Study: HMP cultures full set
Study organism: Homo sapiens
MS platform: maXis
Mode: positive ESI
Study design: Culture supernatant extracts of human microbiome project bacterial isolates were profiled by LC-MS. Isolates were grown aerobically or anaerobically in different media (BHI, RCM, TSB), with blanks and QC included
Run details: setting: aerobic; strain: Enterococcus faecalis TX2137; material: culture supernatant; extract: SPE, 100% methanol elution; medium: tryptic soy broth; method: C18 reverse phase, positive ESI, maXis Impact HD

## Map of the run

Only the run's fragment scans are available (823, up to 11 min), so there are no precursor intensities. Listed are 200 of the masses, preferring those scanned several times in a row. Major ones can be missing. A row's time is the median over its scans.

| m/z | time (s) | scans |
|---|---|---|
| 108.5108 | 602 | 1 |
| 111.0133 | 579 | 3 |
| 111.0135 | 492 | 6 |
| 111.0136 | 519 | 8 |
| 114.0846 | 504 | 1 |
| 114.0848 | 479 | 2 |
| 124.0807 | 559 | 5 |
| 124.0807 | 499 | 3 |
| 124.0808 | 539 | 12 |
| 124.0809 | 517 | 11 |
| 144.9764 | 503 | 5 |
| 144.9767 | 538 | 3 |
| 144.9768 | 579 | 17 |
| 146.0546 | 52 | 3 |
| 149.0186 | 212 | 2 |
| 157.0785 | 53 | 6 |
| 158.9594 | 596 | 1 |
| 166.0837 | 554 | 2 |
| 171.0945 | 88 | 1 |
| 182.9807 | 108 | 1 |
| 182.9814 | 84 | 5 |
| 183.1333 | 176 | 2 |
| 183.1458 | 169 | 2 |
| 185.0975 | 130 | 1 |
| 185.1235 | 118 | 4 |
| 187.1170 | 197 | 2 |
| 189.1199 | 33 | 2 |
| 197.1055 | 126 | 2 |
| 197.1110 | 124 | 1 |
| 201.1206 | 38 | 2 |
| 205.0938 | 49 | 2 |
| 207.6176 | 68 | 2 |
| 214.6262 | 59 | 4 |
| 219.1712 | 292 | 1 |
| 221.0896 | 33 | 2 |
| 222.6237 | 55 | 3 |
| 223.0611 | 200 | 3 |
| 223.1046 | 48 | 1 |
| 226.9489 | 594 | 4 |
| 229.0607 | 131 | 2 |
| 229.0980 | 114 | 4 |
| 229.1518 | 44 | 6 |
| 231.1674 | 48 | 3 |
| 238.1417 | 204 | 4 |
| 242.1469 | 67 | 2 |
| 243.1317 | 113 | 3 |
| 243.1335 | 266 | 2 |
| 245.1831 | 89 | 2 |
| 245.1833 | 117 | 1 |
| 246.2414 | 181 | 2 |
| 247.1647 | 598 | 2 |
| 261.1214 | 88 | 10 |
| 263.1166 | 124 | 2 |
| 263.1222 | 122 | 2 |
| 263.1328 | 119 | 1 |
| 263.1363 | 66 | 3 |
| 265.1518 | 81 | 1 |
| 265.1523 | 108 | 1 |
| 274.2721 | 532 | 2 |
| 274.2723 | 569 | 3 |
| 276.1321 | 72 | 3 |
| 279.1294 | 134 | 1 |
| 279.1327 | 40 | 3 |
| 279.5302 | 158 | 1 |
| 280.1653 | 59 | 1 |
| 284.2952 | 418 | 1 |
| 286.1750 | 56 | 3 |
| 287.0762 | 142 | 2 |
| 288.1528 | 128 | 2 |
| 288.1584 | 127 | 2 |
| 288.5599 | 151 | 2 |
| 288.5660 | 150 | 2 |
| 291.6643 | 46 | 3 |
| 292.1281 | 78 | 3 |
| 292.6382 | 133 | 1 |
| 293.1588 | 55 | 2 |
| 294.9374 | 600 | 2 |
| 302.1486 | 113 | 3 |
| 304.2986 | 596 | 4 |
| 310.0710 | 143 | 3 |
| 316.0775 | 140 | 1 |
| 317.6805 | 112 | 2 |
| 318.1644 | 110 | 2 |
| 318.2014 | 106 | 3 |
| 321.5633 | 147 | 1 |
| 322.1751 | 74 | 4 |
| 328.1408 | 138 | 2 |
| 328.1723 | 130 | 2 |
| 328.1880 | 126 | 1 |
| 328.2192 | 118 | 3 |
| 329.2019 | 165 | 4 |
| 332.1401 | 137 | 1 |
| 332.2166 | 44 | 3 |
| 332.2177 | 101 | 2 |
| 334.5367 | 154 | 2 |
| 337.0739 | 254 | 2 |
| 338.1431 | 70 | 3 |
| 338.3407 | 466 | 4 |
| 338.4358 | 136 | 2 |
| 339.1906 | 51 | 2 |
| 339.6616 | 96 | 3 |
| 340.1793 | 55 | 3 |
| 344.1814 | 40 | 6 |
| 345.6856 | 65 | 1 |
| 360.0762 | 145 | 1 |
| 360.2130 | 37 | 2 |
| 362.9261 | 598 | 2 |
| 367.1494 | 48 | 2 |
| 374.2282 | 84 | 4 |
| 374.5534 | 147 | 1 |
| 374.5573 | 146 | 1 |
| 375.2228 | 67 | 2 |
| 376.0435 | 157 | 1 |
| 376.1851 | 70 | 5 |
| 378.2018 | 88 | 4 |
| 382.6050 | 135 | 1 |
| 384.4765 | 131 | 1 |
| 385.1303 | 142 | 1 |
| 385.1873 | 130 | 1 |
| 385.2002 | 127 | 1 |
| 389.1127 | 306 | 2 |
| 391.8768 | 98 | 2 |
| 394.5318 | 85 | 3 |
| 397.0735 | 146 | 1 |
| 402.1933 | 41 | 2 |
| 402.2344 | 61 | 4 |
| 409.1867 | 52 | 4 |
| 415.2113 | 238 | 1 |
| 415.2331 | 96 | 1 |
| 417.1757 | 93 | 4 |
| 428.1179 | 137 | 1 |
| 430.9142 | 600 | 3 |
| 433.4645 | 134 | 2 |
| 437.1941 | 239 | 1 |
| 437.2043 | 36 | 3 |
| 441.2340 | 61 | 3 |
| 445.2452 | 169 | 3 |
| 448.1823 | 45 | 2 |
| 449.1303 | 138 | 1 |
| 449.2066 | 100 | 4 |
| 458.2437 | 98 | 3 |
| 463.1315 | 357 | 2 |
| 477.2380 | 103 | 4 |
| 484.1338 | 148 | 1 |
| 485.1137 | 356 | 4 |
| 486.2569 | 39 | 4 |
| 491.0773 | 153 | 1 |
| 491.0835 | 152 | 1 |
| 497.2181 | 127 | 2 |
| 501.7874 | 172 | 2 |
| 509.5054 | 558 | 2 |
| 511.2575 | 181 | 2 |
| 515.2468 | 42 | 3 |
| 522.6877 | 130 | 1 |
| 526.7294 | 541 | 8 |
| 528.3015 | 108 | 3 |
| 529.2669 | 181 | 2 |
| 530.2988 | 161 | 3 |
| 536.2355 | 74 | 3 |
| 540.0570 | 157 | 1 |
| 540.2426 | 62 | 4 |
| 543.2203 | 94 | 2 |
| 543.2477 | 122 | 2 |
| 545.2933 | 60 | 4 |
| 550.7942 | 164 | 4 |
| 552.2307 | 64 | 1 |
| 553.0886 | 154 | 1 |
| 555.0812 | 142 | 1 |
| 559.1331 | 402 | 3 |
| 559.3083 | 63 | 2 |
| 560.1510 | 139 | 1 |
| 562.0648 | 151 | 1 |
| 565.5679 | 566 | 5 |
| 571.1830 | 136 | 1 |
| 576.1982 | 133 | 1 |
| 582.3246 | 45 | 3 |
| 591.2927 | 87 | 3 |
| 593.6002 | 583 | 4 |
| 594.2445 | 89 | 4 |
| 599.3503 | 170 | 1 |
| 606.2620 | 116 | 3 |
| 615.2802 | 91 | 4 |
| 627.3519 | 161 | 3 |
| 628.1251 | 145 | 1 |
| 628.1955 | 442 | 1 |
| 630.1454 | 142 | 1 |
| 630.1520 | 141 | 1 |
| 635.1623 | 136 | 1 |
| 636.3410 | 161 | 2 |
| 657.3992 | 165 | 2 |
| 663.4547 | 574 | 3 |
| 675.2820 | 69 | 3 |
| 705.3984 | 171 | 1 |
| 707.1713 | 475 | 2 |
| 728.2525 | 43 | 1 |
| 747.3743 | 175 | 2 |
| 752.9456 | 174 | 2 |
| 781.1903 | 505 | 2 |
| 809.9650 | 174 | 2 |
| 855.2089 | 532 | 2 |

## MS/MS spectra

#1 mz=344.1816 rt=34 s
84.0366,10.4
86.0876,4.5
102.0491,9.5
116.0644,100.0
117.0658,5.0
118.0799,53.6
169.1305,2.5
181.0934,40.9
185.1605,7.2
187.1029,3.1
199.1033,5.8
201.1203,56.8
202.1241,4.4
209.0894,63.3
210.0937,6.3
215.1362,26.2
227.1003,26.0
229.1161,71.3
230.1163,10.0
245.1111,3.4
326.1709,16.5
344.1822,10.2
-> Ion C15H26N3O6+, likely [M+H]+ of C15H25N3O6; structure open.

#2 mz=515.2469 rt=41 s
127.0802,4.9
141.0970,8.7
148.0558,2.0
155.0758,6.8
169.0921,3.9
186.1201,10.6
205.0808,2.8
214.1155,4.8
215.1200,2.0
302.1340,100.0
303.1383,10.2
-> Ion C21H35N6O9+, likely [M+H]+ of C21H34N6O9; structure open. Class: Carboxylic acids and derivatives.
Peak formulas, by exact mass: m/z 302.1340 C12H20N3O6+
Chance of each structure for C21H34N6O9 [M+H]+: CC(C)C(NC(=O)C(N)CC(N)=O)C(=O)N1CCCC1C(=O)NCC(=O)NC(CCC(=O)O)C(=O)O (in silico) (0.21); not listed (0.79)

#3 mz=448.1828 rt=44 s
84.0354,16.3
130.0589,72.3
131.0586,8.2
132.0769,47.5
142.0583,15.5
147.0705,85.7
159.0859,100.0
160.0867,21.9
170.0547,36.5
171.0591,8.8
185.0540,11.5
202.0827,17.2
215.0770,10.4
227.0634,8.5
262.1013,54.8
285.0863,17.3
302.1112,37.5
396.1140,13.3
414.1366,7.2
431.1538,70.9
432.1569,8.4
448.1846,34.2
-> Tentatively NC(=O)CCC(NC(=O)C(CC(=O)O)NC(=O)C(N)Cc1c[nH]c2ccccc12)C(=O)O or a related isomer (C20H25N5O7, [M+H]+).
Peak formulas, by exact mass: m/z 448.1846 C20H26N5O7+ precursor; m/z 431.1538 C20H23N4O7+; m/z 414.1366 C19H20N5O6+; m/z 302.1112 C15H16N3O4+; m/z 285.0863 C15H13N2O4+; m/z 262.1013 C9H16N3O6+; m/z 215.0770 C7H11N4O4+; m/z 202.0827 C7H12N3O4+; m/z 170.0547 C6H8N3O3+; m/z 159.0859 C5H11N4O2+; m/z 132.0769 C4H10N3O2+

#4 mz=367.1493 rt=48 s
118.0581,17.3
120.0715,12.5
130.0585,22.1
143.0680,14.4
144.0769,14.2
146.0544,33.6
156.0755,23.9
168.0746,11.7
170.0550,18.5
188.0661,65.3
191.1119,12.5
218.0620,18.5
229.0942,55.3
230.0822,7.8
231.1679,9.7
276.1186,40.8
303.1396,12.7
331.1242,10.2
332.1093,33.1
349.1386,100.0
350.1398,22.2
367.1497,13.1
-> [M+H]+ of C17H22N2O7, probably 1-beta-D-Glucopyranosyl-L-tryptophan, NC(Cc1cn(C2OC(CO)C(O)C(O)C2O)c2ccccc12)C(=O)O.
Peak formulas, by exact mass: m/z 367.1497 C17H23N2O7+ precursor; m/z 349.1386 C17H21N2O6+; m/z 230.0822 C13H12NO3+; m/z 229.0942 C10H15NO5+•
Chance of each structure for C17H22N2O7 [M+H]+: 1-beta-D-Glucopyranosyl-L-tryptophan, NC(Cc1cn(C2OC(CO)C(O)C(O)C2O)c2ccccc12)C(=O)O (0.83); not listed (0.17)

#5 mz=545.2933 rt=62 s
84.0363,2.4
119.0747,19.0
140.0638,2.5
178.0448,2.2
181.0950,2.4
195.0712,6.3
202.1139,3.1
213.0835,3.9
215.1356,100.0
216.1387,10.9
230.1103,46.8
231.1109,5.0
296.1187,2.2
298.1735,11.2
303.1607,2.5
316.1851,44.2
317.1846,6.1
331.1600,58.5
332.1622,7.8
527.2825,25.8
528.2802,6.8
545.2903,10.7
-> Ion C23H41N6O9+, likely [M+H]+ of C23H40N6O9; structure open.
Peak formulas, by exact mass: m/z 545.2903 C23H41N6O9+ precursor; m/z 527.2825 C23H39N6O8+; m/z 331.1600 C13H23N4O6+; m/z 317.1846 C18H25N2O3+; m/z 316.1851 C14H26N3O5+; m/z 195.0712 C4H11N4O5+
Chance of each structure for C23H40N6O9 [M+H]+: CC(C)C(NC(=O)C1CCCN1C(=O)C(NC(=O)C(CCC(N)=O)NC(=O)C(N)C(C)O)C(C)O)C(=O)O (in silico) (0.22); not listed (0.78)

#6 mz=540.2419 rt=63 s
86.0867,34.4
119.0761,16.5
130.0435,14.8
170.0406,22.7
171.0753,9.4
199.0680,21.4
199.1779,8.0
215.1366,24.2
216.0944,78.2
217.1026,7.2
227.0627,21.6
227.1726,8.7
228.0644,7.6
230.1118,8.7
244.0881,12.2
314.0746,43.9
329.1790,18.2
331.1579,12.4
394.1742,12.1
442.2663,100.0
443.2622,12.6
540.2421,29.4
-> Ion C20H39N5O10P+, likely [M+H]+ of C20H38N5O10P; structure open.
Peak formulas, by exact mass: m/z 540.2421 C20H39N5O10P+ precursor; m/z 442.2663 C20H36N5O6+; m/z 394.1742 C15H29N3O7P+; m/z 314.0746 C8H17N3O8P+; m/z 230.1118 C9H16N3O4+; m/z 171.0753 C7H11N2O3+

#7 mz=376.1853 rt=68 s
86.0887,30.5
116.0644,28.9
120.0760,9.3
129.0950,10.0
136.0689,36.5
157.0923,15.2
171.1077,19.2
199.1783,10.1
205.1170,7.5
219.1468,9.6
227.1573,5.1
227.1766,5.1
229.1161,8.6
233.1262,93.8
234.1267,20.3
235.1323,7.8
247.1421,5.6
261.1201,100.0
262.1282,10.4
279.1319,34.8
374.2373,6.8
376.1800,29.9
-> Ion C19H26N3O5+, likely [M+H]+ of C19H25N3O5; structure open. Some main peaks are unassigned, so the spectrum may be mixed.

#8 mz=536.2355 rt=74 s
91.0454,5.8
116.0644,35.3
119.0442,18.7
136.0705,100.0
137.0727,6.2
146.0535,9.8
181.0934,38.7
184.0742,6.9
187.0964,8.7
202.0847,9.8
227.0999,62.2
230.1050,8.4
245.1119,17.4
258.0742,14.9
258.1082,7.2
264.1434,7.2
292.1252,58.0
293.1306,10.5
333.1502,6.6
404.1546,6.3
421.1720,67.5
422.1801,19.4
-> Ion C24H34N5O9+, likely [M+H]+ of C24H33N5O9; structure open.
Peak formulas, by exact mass: m/z 421.1720 C19H25N4O7+; m/z 404.1546 C18H22N5O6+; m/z 292.1252 C9H18N5O6+; m/z 258.1082 C10H16N3O5+; m/z 258.0742 C14H12NO4+; m/z 245.1119 C10H17N2O5+; m/z 202.0847 C12H12NO2+; m/z 181.0934 C4H13N4O4+; m/z 136.0705 C3H10N3O3+; m/z 119.0442 C3H7N2O3+
Chance of each structure for C24H33N5O9 [M+H]+: NC(=O)CCC(NC(=O)C(N)Cc1ccc(O)cc1)C(=O)NC(CCC(=O)O)C(=O)N1CCCC1C(=O)O (in silico) (0.19); not listed (0.81)

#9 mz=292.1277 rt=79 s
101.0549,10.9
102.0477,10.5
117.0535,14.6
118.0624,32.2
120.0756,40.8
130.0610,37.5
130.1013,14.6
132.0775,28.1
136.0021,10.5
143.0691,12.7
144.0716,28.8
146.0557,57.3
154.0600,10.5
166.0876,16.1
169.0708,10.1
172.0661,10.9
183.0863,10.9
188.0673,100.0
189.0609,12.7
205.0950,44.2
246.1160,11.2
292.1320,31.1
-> Ion C14H18N3O4+, likely [M+H]+ of C14H17N3O4; structure open. Class: Carboxylic acids and derivatives.
Peak formulas, by exact mass: m/z 205.0950 C11H13N2O2+; m/z 188.0673 C6H10N3O4+; m/z 154.0600 C6H8N3O2+; m/z 146.0557 C4H8N3O3+; m/z 143.0691 C7H11O3+; m/z 130.0610 C4H8N3O2+; m/z 120.0756 C3H10N3O2+; m/z 117.0535 C5H9O3+
Chance of each structure for C14H17N3O4 [M+H]+: NC(CO)C(=O)NC(Cc1c[nH]c2ccccc12)C(=O)O (0.37); not listed (0.63)

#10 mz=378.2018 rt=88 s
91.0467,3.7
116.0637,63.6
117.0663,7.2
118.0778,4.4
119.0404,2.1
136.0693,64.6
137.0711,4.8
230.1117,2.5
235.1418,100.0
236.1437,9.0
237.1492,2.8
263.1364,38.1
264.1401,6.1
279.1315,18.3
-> Ion C19H28N3O5+, likely [M+H]+ of C19H27N3O5; structure open. Class: Carboxylic acids and derivatives.
Peak formulas, by exact mass: m/z 279.1315 C14H19N2O4+; m/z 263.1364 C14H19N2O3+; m/z 235.1418 C13H19N2O2+
Chance of each structure for C19H27N3O5 [M+H]+: Tyr-Val-Pro, CC(C)C(NC(=O)C(N)Cc1ccc(O)cc1)C(=O)N1CCCC1C(=O)O (0.15); Val-Tyr-Pro, CC(C)C(N)C(=O)NC(Cc1ccc(O)cc1)C(=O)N1CCCC1C(=O)O (0.07); not listed (0.78)

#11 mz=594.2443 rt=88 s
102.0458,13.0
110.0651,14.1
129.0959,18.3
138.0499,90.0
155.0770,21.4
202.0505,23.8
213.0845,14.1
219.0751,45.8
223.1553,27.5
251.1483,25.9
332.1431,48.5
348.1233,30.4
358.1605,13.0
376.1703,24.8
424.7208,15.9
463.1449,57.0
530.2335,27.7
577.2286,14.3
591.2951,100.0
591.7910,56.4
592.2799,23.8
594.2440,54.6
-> Ion C23H40N5O11S+, likely [M+H]+ of C23H39N5O11S; structure open. This scan alone may not settle the call.
Peak formulas, by exact mass: m/z 594.2440 C23H40N5O11S+ precursor; m/z 463.1449 C17H27N4O9S+; m/z 376.1703 C15H26N3O8+; m/z 332.1431 C13H22N3O7+; m/z 223.1553 C11H19N4O+; m/z 219.0751 C11H11N2O3+; m/z 202.0505 C11H8NO3+; m/z 102.0458 C8H6+•

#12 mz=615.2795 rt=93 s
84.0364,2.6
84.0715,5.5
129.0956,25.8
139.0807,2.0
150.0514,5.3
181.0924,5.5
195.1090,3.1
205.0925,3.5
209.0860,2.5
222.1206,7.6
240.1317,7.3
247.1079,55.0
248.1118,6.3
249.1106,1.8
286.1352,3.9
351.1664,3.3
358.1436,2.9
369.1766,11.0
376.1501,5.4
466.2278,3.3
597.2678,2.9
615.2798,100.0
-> Ion C26H43N6O9S+, likely [M+H]+ of C26H42N6O9S; structure open. This scan alone may not settle the call.
Peak formulas, by exact mass: m/z 615.2798 C26H43N6O9S+ precursor; m/z 597.2678 C26H41N6O8S+; m/z 247.1079 C13H15N2O3+; m/z 205.0925 C6H13N4O4+; m/z 195.1090 C5H15N4O4+; m/z 181.0924 C4H13N4O4+; m/z 150.0514 C3H8N3O4+

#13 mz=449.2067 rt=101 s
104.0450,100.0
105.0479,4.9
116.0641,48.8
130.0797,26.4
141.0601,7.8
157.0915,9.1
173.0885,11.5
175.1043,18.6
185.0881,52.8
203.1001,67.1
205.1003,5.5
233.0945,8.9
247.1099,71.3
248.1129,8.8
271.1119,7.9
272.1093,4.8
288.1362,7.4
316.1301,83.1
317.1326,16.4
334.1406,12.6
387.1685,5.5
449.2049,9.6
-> Tentatively CSCCC(NC(=O)C(NC(=O)C(N)C(C)O)C(C)O)C(=O)N1CCCC1C(=O)O or a related isomer (C18H32N4O7S, [M+H]+).
Peak formulas, by exact mass: m/z 449.2049 C18H33N4O7S+ precursor; m/z 387.1685 C16H27N4O5S+; m/z 288.1362 C12H22N3O3S+; m/z 272.1093 C16H18NOS+; m/z 271.1119 C12H19N2O3S+; m/z 247.1099 C10H19N2O3S+

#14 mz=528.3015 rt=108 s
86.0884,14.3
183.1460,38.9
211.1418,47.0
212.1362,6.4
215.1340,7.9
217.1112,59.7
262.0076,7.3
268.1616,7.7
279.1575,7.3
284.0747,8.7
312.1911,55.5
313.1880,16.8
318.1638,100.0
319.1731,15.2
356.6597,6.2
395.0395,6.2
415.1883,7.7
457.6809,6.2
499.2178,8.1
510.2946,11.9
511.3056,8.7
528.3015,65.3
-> Ion C24H42N5O8+, likely [M+H]+ of C24H41N5O8; structure open. This scan alone may not settle the call.
Peak formulas, by exact mass: m/z 528.3015 C24H42N5O8+ precursor; m/z 510.2946 C24H40N5O7+; m/z 318.1638 C13H24N3O6+; m/z 312.1911 C15H26N3O4+; m/z 284.0747 C12H14NO7+; m/z 268.1616 C8H22N5O5+; m/z 212.1362 C5H18N5O4+; m/z 211.1418 C9H17N5O+•

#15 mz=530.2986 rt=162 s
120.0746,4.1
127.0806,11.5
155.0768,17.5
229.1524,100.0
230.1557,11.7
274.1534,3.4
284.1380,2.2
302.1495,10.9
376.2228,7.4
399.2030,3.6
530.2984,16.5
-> Ion C27H40N5O6+, likely [M+H]+ of C27H39N5O6; structure open. Class: Polypeptides.
Peak formulas, by exact mass: m/z 530.2984 C27H40N5O6+ precursor; m/z 376.2228 C20H30N3O4+; m/z 302.1495 C16H20N3O3+
Chance of each structure for C27H39N5O6 [M+H]+: CCC(C)C(NC(=O)C1CCCN1C(=O)C(Cc1ccccc1)NC(=O)C1CCCN1C(=O)CN)C(=O)O (0.45); CC(C)CC(NC(=O)C1CCCN1C(=O)C(Cc1ccccc1)NC(=O)C1CCCN1C(=O)CN)C(=O)O (0.14); not listed (0.41)

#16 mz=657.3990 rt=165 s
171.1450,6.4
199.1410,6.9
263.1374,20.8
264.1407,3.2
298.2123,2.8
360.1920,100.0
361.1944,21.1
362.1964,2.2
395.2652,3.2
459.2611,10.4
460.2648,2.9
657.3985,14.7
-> [M+H]+ of C34H52N6O7; probably CC(C)C(N)C(=O)NC(C(=O)NC(C(=O)N1CCCC1C(=O)N1CCCC1C(=O)NC(Cc1ccccc1)C(=O)O)C(C)C)C(C)C or a near isomer.
Peak formulas, by exact mass: m/z 657.3985 C34H53N6O7+ precursor; m/z 459.2611 C24H35N4O5+; m/z 263.1374 C14H19N2O3+

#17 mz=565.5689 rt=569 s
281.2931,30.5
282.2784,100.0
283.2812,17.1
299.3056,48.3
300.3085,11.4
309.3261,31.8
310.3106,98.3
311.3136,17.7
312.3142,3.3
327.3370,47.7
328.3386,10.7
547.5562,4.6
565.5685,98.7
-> [M+H]+ of C36H72N2O2; probably N-[2-(hexadecanoylamino)ethyl]octadecanamide, CCCCCCCCCCCCCCCCCC(=O)NCCNC(=O)CCCCCCCCCCCCCCC or a near isomer. Class: Fatty Acyls.
Peak formulas, by exact mass: m/z 565.5685 C36H73N2O2+ precursor; m/z 547.5562 C36H71N2O+; m/z 327.3370 C20H43N2O+; m/z 310.3106 C20H40NO+; m/z 309.3261 C20H41N2+; m/z 299.3056 C18H39N2O+; m/z 282.2784 C18H36NO+; m/z 281.2931 C18H37N2+

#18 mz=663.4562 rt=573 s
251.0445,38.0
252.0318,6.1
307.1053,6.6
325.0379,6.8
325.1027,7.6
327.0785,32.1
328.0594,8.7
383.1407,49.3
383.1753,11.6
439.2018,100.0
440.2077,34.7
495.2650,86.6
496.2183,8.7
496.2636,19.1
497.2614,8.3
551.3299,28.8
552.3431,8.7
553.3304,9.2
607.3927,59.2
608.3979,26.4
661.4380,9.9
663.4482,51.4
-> Formula C42H63O4P, ion [M+H]+. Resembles Tris(2,4-di-tert-butylphenyl)phosphate (CC(C)(C)c1ccc(OP(=O)(Oc2ccc(C(C)(C)C)cc2C(C)(C)C)Oc2ccc(C(C)(C)C)cc2C(C)(C)C)c(C(C)(C)C)c1) but not peak for peak; possibly an isomer.
Peak formulas, by exact mass: m/z 663.4482 C42H64O4P+ precursor; m/z 607.3927 C38H56O4P+; m/z 551.3299 C34H48O4P+; m/z 495.2650 C30H40O4P+; m/z 439.2018 C26H32O4P+; m/z 383.1407 C22H24O4P+

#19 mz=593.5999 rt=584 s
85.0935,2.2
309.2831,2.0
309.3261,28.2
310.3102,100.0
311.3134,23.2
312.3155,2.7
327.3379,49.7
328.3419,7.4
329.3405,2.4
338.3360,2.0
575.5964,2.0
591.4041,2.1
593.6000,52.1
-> [M+H]+ of C38H76N2O2; probably CCCCCCCCCCCCCCCCCC(=O)NCCNC(=O)CCCCCCCCCCCCCCCCC or a near isomer.
Peak formulas, by exact mass: m/z 593.6000 C38H77N2O2+ precursor; m/z 327.3379 C20H43N2O+; m/z 310.3102 C20H40NO+; m/z 309.3261 C20H41N2+

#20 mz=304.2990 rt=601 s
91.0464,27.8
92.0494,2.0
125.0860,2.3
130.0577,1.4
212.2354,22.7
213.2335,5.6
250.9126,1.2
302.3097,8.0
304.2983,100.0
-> Benzododecinium, CCCCCCCCCCCC[N+](C)(C)Cc1ccccc1 or a close isomer (C21H38N, [M]+).

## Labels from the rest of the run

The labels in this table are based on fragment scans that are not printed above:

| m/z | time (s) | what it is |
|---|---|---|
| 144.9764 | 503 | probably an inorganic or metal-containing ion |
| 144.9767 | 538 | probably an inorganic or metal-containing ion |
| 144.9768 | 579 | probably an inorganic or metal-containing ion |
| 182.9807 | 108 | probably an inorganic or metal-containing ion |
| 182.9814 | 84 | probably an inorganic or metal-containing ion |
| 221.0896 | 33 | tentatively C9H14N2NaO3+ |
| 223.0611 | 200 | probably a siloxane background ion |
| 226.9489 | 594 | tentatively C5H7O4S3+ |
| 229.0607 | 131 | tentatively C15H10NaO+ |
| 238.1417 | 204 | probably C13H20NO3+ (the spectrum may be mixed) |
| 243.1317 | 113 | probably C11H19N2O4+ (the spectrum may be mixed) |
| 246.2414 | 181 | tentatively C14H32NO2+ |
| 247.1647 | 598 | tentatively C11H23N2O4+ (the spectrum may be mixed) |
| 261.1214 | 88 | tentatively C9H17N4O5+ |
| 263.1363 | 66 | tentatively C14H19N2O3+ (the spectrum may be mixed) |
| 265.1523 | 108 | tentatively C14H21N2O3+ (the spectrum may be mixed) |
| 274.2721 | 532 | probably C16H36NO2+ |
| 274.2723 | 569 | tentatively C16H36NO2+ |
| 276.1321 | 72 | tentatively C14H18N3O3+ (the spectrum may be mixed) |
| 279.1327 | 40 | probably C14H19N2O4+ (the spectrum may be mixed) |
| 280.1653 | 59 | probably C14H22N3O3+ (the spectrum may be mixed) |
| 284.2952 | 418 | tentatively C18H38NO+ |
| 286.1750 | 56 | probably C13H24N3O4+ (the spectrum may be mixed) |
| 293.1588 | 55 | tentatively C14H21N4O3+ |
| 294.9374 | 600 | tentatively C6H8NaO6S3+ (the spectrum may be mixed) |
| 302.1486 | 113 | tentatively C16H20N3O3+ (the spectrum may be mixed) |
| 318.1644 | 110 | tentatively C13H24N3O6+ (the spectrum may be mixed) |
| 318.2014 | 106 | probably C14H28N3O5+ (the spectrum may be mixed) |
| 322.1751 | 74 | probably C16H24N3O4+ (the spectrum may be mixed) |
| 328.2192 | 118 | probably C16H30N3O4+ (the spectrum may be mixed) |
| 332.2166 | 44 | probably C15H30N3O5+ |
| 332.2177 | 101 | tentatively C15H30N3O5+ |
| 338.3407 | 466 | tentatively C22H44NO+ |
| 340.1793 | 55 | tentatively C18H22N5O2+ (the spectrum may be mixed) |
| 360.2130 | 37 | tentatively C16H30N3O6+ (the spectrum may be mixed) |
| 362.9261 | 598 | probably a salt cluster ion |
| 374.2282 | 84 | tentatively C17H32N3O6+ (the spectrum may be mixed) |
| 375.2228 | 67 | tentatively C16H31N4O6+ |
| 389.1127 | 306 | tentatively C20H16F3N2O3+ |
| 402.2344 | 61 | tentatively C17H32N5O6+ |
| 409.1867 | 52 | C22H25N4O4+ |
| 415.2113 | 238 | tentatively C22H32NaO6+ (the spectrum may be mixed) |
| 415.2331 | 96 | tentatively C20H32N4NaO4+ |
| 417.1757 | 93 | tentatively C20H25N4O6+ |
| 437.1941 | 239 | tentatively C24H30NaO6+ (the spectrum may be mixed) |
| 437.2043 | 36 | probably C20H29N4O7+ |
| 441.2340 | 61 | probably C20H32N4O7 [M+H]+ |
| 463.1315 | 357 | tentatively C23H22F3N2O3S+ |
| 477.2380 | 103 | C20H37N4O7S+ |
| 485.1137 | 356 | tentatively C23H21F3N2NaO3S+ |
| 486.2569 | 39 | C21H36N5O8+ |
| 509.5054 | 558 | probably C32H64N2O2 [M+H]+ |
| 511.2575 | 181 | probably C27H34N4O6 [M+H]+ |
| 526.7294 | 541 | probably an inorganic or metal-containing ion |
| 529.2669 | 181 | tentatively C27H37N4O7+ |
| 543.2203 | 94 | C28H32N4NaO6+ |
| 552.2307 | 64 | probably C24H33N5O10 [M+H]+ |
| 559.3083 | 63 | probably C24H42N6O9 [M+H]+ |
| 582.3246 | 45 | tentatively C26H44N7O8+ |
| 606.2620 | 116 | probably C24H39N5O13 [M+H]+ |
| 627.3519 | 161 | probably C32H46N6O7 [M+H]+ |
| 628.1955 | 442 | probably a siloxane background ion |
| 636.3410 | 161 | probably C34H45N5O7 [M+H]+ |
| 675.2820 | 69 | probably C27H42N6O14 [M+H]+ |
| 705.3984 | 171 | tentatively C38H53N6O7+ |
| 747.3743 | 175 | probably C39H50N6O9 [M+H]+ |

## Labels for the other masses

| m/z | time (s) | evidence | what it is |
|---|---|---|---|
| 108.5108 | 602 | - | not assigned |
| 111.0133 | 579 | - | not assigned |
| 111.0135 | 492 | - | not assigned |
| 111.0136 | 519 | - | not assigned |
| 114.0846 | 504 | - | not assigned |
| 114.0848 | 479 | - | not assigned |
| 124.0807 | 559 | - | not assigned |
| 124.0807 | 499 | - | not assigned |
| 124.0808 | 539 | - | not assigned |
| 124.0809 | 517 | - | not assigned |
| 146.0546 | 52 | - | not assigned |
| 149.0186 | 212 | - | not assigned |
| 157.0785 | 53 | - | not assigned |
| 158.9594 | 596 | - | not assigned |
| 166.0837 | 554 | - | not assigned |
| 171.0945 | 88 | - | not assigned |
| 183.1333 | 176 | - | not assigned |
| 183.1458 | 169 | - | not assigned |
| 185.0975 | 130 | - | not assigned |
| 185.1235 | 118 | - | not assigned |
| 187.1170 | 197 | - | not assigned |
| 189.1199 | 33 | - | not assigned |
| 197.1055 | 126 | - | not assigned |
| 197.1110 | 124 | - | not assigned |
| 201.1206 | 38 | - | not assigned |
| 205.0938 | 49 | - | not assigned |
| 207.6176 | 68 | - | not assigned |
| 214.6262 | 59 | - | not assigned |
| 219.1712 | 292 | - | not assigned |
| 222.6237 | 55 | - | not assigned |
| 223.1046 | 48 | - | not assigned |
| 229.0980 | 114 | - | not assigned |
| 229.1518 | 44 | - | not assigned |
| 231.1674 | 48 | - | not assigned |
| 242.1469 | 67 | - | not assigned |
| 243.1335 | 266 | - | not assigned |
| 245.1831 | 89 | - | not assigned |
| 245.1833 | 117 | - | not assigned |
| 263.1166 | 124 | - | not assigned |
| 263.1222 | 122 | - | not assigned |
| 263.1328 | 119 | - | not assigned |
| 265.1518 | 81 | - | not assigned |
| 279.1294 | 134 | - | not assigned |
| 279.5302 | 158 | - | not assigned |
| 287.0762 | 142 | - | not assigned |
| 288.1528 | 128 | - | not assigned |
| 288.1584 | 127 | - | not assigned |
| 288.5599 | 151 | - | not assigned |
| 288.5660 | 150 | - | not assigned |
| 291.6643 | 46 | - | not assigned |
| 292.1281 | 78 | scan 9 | probably C14H17N3O4 [M+H]+ |
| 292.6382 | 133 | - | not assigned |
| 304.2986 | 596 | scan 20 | likely Benzododecinium or an isomer, C21H38N [M]+, usually a lab contaminant |
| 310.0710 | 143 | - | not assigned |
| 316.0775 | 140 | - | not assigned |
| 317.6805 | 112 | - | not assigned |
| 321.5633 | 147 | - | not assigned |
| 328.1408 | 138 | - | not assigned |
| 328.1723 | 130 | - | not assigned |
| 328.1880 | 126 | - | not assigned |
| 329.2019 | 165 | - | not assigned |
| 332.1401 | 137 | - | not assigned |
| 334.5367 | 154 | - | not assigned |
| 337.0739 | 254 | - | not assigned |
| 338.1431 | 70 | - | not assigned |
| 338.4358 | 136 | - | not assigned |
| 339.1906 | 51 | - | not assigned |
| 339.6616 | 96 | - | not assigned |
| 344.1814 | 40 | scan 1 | probably C15H25N3O6 [M+H]+ |
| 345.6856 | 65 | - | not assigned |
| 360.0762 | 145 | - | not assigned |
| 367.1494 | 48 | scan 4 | likely 1-beta-D-Glucopyranosyl-L-tryptophan, C17H22N2O7 [M+H]+ |
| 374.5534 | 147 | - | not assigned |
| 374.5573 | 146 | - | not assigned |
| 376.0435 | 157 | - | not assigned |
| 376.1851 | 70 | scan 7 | probably C19H25N3O5 [M+H]+ (the spectrum may be mixed) |
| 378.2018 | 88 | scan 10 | probably C19H27N3O5 [M+H]+ |
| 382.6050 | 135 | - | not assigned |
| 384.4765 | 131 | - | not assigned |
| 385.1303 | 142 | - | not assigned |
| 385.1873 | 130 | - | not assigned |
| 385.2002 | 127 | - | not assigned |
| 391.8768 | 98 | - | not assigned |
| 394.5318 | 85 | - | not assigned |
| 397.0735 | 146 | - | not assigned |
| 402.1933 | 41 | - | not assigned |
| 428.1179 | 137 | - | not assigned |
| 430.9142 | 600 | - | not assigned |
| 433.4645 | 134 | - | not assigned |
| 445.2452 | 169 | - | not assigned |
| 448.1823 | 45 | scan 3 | tentatively NC(=O)CCC(NC(=O)C(CC(=O)O)NC(=O)C(N)Cc1c[nH]c2ccccc12)C(=O)O or an isomer, C20H25N5O7 [M+H]+ |
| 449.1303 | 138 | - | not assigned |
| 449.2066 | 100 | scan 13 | tentatively CSCCC(NC(=O)C(NC(=O)C(N)C(C)O)C(C)O)C(=O)N1CCCC1C(=O)O or an isomer, C18H32N4O7S [M+H]+ |
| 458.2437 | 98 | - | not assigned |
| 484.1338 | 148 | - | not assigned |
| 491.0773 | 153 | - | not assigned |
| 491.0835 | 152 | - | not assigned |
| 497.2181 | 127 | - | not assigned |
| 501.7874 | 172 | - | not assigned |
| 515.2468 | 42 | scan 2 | probably C21H34N6O9 [M+H]+ |
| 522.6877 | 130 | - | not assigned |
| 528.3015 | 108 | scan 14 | probably C24H41N5O8 [M+H]+ |
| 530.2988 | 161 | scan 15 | probably C27H39N5O6 [M+H]+ |
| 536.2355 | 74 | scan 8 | probably C24H33N5O9 [M+H]+ |
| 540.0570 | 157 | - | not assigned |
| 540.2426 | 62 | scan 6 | probably C20H38N5O10P [M+H]+ |
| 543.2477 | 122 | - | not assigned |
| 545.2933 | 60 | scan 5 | probably C23H40N6O9 [M+H]+ |
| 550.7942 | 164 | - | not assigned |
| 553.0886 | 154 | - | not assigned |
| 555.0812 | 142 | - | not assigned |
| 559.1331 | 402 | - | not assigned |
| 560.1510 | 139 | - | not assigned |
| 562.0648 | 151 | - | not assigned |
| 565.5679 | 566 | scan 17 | likely N-[2-(hexadecanoylamino)ethyl]octadecanamide or an isomer, C36H72N2O2 [M+H]+, usually a lab contaminant |
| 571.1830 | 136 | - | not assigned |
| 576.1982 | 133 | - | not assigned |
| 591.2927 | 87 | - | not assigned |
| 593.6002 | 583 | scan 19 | likely CCCCCCCCCCCCCCCCCC(=O)NCCNC(=O)CCCCCCCCCCCCCCCCC or an isomer, C38H76N2O2 [M+H]+, usually a lab contaminant |
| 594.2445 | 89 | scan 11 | probably C23H39N5O11S [M+H]+ |
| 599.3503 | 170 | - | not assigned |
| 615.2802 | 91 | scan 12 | probably C26H42N6O9S [M+H]+ |
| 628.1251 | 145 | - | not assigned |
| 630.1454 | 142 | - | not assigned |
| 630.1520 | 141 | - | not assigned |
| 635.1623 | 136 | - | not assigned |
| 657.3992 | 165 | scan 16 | likely CC(C)C(N)C(=O)NC(C(=O)NC(C(=O)N1CCCC1C(=O)N1CCCC1C(=O)NC(Cc1ccccc1)C(=O)O)C(C)C)C(C)C or an isomer, C34H52N6O7 [M+H]+ |
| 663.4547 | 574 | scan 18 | tentatively Tris(2,4-di-tert-butylphenyl)phosphate or an isomer, C42H63O4P [M+H]+, usually a lab contaminant |
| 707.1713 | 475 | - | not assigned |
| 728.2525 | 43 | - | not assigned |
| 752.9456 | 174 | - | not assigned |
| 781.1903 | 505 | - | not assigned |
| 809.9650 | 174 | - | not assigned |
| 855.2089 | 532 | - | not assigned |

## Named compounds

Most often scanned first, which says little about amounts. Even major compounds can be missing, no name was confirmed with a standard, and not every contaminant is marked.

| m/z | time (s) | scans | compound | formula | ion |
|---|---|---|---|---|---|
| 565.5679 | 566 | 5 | likely N-[2-(hexadecanoylamino)ethyl]octadecanamide or an isomer, usually a lab contaminant | C36H72N2O2 | [M+H]+ |
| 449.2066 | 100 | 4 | tentatively CSCCC(NC(=O)C(NC(=O)C(N)C(C)O)C(C)O)C(=O)N1CCCC1C(=O)O or an isomer | C18H32N4O7S | [M+H]+ |
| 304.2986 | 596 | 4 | likely Benzododecinium or an isomer, usually a lab contaminant | C21H38N | [M]+ |
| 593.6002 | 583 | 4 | likely CCCCCCCCCCCCCCCCCC(=O)NCCNC(=O)CCCCCCCCCCCCCCCCC or an isomer, usually a lab contaminant | C38H76N2O2 | [M+H]+ |
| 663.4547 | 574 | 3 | tentatively Tris(2,4-di-tert-butylphenyl)phosphate or an isomer, usually a lab contaminant | C42H63O4P | [M+H]+ |
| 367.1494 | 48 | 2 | likely 1-beta-D-Glucopyranosyl-L-tryptophan | C17H22N2O7 | [M+H]+ |
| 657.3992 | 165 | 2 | likely CC(C)C(N)C(=O)NC(C(=O)NC(C(=O)N1CCCC1C(=O)N1CCCC1C(=O)NC(Cc1ccccc1)C(=O)O)C(C)C)C(C)C or an isomer | C34H52N6O7 | [M+H]+ |
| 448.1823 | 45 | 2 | tentatively NC(=O)CCC(NC(=O)C(CC(=O)O)NC(=O)C(N)Cc1c[nH]c2ccccc12)C(=O)O or an isomer | C20H25N5O7 | [M+H]+ |